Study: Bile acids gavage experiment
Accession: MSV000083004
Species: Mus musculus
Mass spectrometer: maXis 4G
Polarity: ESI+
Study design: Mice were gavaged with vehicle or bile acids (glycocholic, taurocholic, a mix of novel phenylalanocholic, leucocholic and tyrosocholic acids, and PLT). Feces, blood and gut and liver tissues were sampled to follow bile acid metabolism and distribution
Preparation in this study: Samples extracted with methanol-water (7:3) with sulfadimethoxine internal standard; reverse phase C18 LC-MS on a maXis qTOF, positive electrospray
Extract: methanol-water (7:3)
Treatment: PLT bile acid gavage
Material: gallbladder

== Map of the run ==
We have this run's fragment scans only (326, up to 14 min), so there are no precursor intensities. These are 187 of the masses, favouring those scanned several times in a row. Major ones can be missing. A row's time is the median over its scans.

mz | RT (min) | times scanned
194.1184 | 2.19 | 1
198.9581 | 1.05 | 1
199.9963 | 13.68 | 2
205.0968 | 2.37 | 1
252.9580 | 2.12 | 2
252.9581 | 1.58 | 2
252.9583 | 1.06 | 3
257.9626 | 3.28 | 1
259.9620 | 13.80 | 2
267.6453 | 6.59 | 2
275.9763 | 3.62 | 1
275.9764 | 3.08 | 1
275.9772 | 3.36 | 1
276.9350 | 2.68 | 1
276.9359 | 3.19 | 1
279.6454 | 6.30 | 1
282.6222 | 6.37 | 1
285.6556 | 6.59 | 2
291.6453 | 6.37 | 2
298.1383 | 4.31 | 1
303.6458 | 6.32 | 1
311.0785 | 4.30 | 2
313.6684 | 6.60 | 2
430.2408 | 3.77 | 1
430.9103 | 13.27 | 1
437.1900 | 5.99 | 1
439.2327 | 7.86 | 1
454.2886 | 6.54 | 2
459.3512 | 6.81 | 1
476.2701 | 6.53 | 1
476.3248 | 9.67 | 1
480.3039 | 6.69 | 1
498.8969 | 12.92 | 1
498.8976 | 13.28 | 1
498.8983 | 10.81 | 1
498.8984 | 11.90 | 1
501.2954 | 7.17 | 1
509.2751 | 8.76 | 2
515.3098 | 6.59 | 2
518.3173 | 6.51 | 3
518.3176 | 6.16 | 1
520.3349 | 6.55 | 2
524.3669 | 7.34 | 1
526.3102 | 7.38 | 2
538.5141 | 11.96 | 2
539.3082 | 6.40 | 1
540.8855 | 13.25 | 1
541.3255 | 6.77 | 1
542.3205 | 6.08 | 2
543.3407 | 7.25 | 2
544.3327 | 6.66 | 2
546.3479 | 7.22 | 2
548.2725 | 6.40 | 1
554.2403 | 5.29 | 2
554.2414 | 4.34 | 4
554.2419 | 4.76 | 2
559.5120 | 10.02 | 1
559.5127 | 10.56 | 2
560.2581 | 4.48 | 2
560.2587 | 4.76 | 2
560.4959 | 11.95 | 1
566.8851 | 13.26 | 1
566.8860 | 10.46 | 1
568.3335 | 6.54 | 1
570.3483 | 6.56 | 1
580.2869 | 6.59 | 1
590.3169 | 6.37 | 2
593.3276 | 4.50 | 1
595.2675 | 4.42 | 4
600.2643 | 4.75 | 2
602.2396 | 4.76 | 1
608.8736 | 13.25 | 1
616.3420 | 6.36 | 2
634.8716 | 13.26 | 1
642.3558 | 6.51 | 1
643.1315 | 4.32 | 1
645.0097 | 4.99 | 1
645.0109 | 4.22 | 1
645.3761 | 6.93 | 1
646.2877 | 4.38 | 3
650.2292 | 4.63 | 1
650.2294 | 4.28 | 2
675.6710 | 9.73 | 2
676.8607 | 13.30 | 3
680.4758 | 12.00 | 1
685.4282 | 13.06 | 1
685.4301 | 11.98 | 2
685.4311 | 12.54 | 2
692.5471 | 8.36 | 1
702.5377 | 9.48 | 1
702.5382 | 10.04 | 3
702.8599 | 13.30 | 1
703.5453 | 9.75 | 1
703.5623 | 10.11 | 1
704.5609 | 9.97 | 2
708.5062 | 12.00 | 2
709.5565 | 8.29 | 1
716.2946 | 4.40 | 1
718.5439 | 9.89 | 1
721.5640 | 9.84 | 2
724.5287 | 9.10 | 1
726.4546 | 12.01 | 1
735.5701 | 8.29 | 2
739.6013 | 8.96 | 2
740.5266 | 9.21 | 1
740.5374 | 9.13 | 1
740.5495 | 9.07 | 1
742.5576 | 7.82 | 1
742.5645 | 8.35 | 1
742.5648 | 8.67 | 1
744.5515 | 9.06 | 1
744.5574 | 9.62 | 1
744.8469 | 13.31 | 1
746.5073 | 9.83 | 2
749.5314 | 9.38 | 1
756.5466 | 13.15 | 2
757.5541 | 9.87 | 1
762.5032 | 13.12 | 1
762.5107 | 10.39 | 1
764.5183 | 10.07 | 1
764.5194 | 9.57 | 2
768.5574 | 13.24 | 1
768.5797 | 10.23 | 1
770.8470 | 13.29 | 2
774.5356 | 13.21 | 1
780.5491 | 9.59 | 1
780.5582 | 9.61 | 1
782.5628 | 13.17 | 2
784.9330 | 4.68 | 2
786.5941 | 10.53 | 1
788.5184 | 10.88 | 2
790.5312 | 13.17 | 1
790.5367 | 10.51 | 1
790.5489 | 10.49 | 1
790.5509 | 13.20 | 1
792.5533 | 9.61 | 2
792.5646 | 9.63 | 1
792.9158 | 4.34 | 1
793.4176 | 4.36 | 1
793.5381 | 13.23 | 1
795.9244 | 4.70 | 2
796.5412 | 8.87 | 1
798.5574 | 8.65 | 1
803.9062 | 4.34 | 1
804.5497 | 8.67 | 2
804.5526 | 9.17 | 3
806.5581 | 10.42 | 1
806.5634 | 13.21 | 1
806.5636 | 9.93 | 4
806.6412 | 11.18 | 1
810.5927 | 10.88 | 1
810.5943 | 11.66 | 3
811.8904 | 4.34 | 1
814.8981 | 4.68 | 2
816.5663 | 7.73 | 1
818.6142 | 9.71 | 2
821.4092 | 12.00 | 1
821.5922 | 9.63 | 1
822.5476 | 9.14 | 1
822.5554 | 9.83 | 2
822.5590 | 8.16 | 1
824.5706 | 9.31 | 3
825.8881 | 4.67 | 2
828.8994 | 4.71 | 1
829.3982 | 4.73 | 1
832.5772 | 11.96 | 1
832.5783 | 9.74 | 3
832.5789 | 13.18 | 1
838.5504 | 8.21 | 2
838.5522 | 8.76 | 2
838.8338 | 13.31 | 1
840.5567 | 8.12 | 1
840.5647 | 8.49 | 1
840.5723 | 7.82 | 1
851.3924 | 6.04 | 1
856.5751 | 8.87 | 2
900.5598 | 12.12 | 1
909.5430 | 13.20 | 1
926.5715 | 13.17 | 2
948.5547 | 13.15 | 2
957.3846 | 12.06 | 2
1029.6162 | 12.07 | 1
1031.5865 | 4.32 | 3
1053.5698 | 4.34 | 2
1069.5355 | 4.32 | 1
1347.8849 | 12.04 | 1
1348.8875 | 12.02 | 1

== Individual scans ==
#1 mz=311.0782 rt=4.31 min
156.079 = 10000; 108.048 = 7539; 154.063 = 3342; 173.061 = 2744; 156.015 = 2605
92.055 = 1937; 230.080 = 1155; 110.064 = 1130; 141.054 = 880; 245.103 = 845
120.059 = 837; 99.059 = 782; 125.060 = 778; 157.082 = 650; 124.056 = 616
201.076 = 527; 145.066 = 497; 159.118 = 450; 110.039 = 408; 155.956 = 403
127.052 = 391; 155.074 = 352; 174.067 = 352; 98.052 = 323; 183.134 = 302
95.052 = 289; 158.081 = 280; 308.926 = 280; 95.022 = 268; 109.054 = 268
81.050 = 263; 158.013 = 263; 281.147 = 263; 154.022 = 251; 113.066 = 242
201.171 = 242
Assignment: [M+H]+ of C12H14N4O4S, probably Sulfadimethoxine, COc1cc(NS(=O)(=O)c2ccc(N)cc2)nc(OC)n1. Confidence 0.78.
Chance of each structure for C12H14N4O4S [M+H]+:
Sulfadimethoxine, COc1cc(NS(=O)(=O)c2ccc(N)cc2)nc(OC)n1 (0.78)
Sulfadoxine, COc1ncnc(NS(=O)(=O)c2ccc(N)cc2)c1OC (0.08)
sulphamoprine, COc1cc(OC)nc(NS(=O)(=O)c2ccc(N)cc2)n1 (0.07)
not listed (0.07)

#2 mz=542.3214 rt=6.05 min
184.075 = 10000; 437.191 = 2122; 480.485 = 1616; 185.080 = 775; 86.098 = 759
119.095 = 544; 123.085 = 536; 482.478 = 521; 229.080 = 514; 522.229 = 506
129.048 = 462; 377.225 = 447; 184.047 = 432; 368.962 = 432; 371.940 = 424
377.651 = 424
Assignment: Tentatively the lipid LPC 20:5 (C28H48NO7P, [M+H]+). This scan alone may not settle the call. Confidence 0.65.

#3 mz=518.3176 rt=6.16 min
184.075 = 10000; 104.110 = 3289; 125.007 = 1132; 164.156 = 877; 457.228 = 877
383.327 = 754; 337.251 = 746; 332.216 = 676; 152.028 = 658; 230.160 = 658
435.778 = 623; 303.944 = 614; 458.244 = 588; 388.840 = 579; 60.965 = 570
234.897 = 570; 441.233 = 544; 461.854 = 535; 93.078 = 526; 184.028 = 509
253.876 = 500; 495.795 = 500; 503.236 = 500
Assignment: Tentatively the lipid LPC 18:3 (C26H48NO7P, [M+H]+). Confidence 0.56.

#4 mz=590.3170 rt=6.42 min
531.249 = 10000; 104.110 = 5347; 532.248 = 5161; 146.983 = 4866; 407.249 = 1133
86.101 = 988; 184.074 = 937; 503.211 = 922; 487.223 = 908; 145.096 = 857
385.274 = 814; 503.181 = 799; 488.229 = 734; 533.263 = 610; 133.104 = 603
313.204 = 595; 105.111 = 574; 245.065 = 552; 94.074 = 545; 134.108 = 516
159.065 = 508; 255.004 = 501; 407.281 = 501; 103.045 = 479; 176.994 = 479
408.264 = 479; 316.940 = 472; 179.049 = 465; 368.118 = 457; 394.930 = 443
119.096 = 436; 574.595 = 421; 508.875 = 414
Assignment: Losses from the precursor: C3H9N to 531.249. Tentatively the lipid LPC 22:6 (C30H50NO7P, [M+Na]+). Confidence 0.61.

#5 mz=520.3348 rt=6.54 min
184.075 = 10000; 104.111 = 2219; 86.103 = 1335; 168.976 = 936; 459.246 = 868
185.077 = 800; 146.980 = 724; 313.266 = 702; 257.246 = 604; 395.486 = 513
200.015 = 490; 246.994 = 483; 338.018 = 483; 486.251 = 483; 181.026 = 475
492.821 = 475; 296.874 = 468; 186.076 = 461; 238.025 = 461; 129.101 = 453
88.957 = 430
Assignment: Tentatively the lipid LPC 18:2 (C26H50NO7P, [M+H]+). Confidence 0.64.

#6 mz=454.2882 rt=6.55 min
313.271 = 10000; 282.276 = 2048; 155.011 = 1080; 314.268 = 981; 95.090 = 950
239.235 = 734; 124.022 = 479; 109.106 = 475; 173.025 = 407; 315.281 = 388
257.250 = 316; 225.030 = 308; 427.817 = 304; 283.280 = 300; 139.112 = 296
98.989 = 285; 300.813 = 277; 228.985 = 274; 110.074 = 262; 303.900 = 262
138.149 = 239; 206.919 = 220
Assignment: Level 3: LPE 16:0 | C21H44NO7P | [M+H]+.

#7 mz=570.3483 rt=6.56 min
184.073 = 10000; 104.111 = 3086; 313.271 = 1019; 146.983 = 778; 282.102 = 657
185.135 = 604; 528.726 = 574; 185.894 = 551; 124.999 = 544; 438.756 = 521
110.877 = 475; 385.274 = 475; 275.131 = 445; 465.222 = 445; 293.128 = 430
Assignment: Tentatively the lipid LPC 22:5 (C30H52NO7P, [M+H]+). This scan alone may not settle the call. Confidence 0.69.

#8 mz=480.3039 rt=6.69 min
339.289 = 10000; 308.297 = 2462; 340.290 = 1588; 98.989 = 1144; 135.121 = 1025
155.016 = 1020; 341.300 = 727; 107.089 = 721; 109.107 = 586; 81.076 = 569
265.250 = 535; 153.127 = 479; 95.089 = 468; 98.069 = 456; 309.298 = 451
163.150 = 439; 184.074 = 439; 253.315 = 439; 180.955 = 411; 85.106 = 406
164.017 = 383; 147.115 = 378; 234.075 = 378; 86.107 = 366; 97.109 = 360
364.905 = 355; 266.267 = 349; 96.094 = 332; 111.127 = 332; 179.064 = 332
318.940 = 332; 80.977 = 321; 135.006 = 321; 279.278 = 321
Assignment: Fragments are those of a lysophosphatidylethanolamine. Mass fits LPE 18:1, C23H46NO7P, as [M+H]+. Double-bond position and branching are not determined.

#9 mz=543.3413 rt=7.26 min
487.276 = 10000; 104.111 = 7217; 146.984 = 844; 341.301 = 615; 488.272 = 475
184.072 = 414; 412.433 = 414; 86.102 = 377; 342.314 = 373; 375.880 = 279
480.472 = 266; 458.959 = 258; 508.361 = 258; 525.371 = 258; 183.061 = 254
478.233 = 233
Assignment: Tentatively the lipid LPS 18:0 (C24H48NO9P, [M+NH4]+). This ion alone may not settle the call. Confidence 0.62.

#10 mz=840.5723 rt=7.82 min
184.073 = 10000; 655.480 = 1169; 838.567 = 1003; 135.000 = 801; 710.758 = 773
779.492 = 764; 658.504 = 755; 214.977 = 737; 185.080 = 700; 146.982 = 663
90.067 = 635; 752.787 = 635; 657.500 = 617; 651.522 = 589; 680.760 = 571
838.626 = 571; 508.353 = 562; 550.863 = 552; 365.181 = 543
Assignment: Likely the lipid PC 38:5;O2 (C46H82NO10P, [M+H]+). Confidence 0.73.

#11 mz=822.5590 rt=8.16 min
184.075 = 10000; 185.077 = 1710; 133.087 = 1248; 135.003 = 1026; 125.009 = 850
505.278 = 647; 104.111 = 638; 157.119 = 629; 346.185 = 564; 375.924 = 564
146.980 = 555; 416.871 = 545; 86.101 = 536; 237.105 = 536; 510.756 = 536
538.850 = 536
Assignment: Likely the lipid PC 38:6;O (C46H80NO9P, [M+H]+). Confidence 0.84.

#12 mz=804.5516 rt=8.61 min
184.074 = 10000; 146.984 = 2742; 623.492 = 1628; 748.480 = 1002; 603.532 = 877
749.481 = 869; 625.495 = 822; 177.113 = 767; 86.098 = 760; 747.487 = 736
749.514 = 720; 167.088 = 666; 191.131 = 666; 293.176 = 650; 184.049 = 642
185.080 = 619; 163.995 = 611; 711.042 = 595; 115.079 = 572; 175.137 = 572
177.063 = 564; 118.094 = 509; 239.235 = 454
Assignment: Lipid PC 38:7 (C46H78NO8P, [M+H]+); chains and positions are not fixed. Confidence 0.98.

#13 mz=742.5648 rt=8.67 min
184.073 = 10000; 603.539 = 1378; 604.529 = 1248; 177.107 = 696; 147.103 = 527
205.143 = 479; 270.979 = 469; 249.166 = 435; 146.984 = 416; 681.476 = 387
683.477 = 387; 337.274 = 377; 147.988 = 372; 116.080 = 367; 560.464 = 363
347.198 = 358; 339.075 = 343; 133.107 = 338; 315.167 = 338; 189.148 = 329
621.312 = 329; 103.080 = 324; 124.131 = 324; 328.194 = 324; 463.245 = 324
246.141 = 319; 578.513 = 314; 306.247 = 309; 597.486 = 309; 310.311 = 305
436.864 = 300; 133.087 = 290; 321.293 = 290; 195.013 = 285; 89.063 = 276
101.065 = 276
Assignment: Tentatively the lipid PC O-34:3 (C42H80NO7P, [M+H]+). Confidence 0.59.

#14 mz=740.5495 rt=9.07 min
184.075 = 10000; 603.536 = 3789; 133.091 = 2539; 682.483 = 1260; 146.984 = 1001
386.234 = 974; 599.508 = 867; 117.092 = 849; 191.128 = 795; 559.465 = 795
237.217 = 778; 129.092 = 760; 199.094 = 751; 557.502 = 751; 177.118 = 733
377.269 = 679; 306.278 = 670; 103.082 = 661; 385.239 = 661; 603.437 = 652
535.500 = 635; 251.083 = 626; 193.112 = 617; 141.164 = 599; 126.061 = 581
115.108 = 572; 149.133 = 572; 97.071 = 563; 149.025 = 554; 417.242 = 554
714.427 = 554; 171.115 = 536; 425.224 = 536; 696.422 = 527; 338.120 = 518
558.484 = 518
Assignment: Likely the lipid PC O-34:4 (C42H78NO7P, [M+H]+). Confidence 0.76.

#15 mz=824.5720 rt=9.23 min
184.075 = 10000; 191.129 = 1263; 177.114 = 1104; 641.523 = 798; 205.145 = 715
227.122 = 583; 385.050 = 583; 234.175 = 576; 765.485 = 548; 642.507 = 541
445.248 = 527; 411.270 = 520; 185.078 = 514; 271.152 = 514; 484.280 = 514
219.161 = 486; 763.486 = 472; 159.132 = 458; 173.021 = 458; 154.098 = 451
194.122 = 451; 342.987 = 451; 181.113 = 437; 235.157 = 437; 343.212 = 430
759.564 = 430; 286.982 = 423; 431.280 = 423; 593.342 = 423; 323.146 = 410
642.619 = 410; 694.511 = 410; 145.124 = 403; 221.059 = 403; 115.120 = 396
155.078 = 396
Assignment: Likely the lipid PC 38:5;O (C46H82NO9P, [M+H]+). Confidence 0.76.

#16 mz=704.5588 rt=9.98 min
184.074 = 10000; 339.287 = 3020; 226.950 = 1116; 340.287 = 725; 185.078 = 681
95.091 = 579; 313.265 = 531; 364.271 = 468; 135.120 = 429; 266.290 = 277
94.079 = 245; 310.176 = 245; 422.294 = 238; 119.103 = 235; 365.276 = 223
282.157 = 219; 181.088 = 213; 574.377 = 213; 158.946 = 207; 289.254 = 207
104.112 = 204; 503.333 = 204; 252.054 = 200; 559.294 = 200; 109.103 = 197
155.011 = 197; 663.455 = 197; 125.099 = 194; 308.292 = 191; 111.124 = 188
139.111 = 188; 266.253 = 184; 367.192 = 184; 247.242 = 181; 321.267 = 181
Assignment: [M+H]+ of PC O-31:1, C39H78NO7P (rule-based lipid annotation).

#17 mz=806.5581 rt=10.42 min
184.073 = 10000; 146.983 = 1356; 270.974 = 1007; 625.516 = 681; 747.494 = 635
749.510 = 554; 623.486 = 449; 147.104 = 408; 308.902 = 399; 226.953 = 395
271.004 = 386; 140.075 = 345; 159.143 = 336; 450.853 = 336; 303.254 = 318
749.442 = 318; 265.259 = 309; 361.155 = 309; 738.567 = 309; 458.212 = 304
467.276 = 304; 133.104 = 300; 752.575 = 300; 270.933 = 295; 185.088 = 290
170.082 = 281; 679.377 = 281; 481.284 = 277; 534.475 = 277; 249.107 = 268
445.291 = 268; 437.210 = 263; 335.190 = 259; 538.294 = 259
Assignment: Tentatively the lipid PC 38:6 (C46H80NO8P, [M+H]+). This scan alone may not settle the call. Confidence 0.56.

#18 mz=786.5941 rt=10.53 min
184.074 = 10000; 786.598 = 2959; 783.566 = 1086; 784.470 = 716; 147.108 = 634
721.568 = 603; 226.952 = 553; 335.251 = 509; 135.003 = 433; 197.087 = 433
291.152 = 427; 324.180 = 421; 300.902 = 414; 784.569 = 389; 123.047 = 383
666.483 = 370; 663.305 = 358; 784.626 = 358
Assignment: Lipid: PC 36:2 (C44H84NO8P, [M+H]+).

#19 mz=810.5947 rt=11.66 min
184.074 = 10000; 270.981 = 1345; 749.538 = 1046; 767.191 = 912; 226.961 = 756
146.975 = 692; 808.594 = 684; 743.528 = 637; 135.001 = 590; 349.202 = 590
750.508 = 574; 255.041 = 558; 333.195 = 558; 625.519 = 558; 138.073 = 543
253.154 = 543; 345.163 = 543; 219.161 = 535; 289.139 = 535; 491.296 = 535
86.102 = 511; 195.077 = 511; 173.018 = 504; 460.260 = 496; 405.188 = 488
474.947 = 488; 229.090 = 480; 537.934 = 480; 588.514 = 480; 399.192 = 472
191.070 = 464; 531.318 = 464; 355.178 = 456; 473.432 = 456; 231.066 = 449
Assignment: Lipid: PC 38:4 (C46H84NO8P, [M+H]+).

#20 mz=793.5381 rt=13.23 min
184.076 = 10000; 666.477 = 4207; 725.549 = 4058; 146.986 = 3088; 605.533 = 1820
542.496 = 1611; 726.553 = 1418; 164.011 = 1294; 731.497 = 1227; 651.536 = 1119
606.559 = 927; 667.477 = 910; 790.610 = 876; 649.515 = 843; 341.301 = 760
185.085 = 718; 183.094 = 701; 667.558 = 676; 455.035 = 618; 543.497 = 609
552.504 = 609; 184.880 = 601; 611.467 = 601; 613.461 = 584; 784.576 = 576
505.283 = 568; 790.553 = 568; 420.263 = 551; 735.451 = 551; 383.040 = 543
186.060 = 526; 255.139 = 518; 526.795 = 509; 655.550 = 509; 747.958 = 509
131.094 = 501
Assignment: Tentatively the lipid PC 36:7 (C44H74NO8P, [M+NH4]+). This scan alone may not settle the call. Confidence 0.67.

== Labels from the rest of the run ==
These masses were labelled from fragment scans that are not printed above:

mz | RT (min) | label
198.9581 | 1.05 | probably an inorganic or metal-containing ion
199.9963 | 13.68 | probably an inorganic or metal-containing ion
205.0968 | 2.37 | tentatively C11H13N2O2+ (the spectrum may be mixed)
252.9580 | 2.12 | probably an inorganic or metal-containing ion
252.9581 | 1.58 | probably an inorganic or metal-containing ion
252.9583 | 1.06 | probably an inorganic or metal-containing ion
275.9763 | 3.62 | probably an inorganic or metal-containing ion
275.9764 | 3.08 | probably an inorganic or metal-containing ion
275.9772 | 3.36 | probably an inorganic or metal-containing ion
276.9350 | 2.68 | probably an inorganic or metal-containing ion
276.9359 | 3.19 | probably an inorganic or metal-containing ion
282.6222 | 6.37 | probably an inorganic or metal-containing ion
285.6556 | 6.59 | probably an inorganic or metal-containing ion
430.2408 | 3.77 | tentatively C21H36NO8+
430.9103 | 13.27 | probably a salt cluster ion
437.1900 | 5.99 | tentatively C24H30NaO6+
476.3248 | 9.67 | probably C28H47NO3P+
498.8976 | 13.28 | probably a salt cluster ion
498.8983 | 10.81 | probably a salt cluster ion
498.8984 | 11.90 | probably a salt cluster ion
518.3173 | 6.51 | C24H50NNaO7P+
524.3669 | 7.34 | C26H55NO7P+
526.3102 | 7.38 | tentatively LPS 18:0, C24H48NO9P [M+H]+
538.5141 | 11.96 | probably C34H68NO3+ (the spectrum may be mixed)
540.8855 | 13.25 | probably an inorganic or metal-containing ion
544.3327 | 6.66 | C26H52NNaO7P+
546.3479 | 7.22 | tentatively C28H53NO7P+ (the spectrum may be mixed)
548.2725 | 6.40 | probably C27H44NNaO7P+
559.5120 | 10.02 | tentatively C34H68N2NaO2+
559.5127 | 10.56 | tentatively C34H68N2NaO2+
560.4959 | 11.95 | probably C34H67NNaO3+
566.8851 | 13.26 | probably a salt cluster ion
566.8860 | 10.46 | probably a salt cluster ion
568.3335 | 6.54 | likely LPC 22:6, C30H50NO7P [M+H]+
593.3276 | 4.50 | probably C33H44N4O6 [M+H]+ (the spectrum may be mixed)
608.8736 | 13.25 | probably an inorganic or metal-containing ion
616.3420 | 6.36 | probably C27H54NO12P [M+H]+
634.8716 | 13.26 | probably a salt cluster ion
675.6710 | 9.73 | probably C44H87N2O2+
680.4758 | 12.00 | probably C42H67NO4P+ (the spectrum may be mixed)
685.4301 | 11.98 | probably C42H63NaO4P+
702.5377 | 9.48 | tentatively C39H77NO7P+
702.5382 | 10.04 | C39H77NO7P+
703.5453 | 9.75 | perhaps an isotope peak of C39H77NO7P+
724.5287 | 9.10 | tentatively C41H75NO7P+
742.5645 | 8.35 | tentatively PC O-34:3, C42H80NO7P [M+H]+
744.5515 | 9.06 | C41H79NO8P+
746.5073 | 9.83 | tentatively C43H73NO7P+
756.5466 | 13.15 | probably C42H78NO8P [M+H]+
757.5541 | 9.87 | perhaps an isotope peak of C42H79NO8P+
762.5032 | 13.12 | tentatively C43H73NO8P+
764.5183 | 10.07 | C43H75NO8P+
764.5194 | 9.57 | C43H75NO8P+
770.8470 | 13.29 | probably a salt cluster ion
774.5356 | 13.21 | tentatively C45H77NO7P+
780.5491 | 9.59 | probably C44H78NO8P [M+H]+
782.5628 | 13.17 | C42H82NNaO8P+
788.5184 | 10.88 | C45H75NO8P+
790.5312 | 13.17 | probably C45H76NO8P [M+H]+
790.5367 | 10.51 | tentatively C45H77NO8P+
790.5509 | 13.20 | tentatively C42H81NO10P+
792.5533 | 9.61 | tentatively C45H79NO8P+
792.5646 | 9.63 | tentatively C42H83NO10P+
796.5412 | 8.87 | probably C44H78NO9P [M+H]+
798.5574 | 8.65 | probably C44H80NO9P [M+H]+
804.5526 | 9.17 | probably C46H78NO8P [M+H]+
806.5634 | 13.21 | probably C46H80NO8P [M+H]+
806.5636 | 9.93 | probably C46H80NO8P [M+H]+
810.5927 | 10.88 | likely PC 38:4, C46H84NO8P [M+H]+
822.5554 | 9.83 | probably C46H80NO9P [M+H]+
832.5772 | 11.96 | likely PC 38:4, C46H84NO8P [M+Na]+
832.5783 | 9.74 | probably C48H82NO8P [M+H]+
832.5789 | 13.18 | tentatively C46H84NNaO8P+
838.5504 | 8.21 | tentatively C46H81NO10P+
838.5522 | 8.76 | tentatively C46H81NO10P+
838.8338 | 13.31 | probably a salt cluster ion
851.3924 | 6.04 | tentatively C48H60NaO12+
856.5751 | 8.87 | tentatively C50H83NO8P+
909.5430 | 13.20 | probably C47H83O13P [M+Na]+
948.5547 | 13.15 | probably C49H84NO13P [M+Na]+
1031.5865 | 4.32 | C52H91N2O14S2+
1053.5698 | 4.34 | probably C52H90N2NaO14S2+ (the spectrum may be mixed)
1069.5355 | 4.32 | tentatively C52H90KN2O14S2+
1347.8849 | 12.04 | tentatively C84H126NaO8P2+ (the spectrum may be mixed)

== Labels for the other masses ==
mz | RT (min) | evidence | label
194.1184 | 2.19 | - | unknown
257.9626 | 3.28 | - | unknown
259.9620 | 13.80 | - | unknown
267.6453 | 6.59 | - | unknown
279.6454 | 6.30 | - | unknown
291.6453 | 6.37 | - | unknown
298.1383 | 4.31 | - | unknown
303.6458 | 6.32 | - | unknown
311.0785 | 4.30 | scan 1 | likely Sulfadimethoxine, C12H14N4O4S [M+H]+, often an added standard
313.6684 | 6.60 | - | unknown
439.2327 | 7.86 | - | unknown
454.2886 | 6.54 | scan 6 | LPE 16:0, C21H44NO7P [M+H]+
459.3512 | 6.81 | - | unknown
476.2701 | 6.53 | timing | probably [M+Na]+ of the molecule that gives 454.2886 (LPE 16:0)
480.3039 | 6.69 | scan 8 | LPE 18:1, C23H46NO7P [M+H]+
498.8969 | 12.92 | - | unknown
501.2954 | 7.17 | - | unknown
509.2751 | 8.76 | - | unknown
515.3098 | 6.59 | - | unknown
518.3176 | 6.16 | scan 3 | tentatively LPC 18:3, C26H48NO7P [M+H]+
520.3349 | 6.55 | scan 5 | tentatively LPC 18:2, C26H50NO7P [M+H]+
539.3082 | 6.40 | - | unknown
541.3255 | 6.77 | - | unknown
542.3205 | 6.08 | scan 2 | tentatively LPC 20:5, C28H48NO7P [M+H]+
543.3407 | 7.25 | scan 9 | tentatively LPS 18:0, C24H48NO9P [M+NH4]+
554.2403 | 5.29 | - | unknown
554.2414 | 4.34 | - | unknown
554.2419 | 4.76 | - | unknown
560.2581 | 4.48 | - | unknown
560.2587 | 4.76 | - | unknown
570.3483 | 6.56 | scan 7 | tentatively LPC 22:5, C30H52NO7P [M+H]+
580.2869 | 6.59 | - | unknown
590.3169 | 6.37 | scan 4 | tentatively LPC 22:6, C30H50NO7P [M+Na]+
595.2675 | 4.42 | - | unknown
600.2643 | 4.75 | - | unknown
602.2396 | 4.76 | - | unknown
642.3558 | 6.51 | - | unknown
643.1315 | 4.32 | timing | probably [2M+Na]+ of the molecule that gives 311.0785 (likely Sulfadimethoxine), often an added standard
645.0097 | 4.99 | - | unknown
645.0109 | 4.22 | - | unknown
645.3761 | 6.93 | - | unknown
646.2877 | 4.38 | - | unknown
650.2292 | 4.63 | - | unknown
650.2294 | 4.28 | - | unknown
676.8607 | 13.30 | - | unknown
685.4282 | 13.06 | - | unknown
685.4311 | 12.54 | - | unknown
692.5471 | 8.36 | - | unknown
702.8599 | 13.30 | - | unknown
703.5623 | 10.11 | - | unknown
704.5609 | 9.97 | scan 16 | PC O-31:1, C39H78NO7P [M+H]+
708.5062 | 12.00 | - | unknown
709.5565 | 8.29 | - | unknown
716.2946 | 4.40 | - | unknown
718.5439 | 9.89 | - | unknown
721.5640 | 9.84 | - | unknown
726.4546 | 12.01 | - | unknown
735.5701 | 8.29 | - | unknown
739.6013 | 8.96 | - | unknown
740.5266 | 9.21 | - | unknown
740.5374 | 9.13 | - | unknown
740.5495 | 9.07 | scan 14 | likely PC O-34:4, C42H78NO7P [M+H]+
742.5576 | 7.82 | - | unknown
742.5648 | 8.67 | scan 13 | tentatively PC O-34:3, C42H80NO7P [M+H]+
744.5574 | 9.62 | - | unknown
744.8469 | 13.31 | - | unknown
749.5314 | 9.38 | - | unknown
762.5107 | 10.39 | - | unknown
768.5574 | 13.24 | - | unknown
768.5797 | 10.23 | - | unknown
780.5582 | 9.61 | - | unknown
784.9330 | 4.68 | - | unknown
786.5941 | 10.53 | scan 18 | PC 36:2, C44H84NO8P [M+H]+
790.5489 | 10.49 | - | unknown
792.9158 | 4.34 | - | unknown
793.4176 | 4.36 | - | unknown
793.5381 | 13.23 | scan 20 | tentatively PC 36:7, C44H74NO8P [M+NH4]+
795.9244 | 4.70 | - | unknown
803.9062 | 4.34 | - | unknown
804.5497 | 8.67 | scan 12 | PC 38:7, C46H78NO8P [M+H]+
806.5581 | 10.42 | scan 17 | tentatively PC 38:6, C46H80NO8P [M+H]+
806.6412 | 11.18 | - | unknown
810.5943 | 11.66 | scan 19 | PC 38:4, C46H84NO8P [M+H]+
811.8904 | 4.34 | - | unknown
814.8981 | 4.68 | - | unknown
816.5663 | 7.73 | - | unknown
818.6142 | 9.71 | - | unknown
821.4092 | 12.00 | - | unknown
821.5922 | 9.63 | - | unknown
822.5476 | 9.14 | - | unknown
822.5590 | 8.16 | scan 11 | likely PC 38:6;O, C46H80NO9P [M+H]+
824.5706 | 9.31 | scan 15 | likely PC 38:5;O, C46H82NO9P [M+H]+
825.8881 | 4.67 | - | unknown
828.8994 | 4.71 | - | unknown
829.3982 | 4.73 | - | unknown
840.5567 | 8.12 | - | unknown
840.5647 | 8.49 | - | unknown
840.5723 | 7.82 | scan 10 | likely PC 38:5;O2, C46H82NO10P [M+H]+
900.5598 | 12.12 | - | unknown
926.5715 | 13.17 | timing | probably [M+H]+ of the molecule that gives 948.5547 (C49H84NO13P)
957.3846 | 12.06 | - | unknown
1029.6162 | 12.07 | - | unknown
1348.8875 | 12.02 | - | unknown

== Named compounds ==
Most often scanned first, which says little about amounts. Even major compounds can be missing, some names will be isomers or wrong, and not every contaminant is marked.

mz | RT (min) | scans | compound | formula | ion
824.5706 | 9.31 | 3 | likely PC 38:5;O | C46H82NO9P | [M+H]+
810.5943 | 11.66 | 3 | PC 38:4 | C46H84NO8P | [M+H]+
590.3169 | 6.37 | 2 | tentatively LPC 22:6 | C30H50NO7P | [M+Na]+
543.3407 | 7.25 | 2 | tentatively LPS 18:0 | C24H48NO9P | [M+NH4]+
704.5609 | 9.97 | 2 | PC O-31:1 | C39H78NO7P | [M+H]+
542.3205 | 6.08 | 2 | tentatively LPC 20:5 | C28H48NO7P | [M+H]+
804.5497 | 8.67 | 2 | PC 38:7 | C46H78NO8P | [M+H]+
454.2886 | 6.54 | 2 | LPE 16:0 | C21H44NO7P | [M+H]+
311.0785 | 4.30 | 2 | likely Sulfadimethoxine, often an added standard | C12H14N4O4S | [M+H]+
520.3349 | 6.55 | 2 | tentatively LPC 18:2 | C26H50NO7P | [M+H]+
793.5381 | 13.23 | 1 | tentatively PC 36:7 | C44H74NO8P | [M+NH4]+
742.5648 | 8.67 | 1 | tentatively PC O-34:3 | C42H80NO7P | [M+H]+
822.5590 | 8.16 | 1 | likely PC 38:6;O | C46H80NO9P | [M+H]+
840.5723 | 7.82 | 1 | likely PC 38:5;O2 | C46H82NO10P | [M+H]+
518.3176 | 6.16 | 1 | tentatively LPC 18:3 | C26H48NO7P | [M+H]+
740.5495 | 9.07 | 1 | likely PC O-34:4 | C42H78NO7P | [M+H]+
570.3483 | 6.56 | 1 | tentatively LPC 22:5 | C30H52NO7P | [M+H]+
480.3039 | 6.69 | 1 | LPE 18:1 | C23H46NO7P | [M+H]+
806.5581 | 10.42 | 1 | tentatively PC 38:6 | C46H80NO8P | [M+H]+
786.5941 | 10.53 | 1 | PC 36:2 | C44H84NO8P | [M+H]+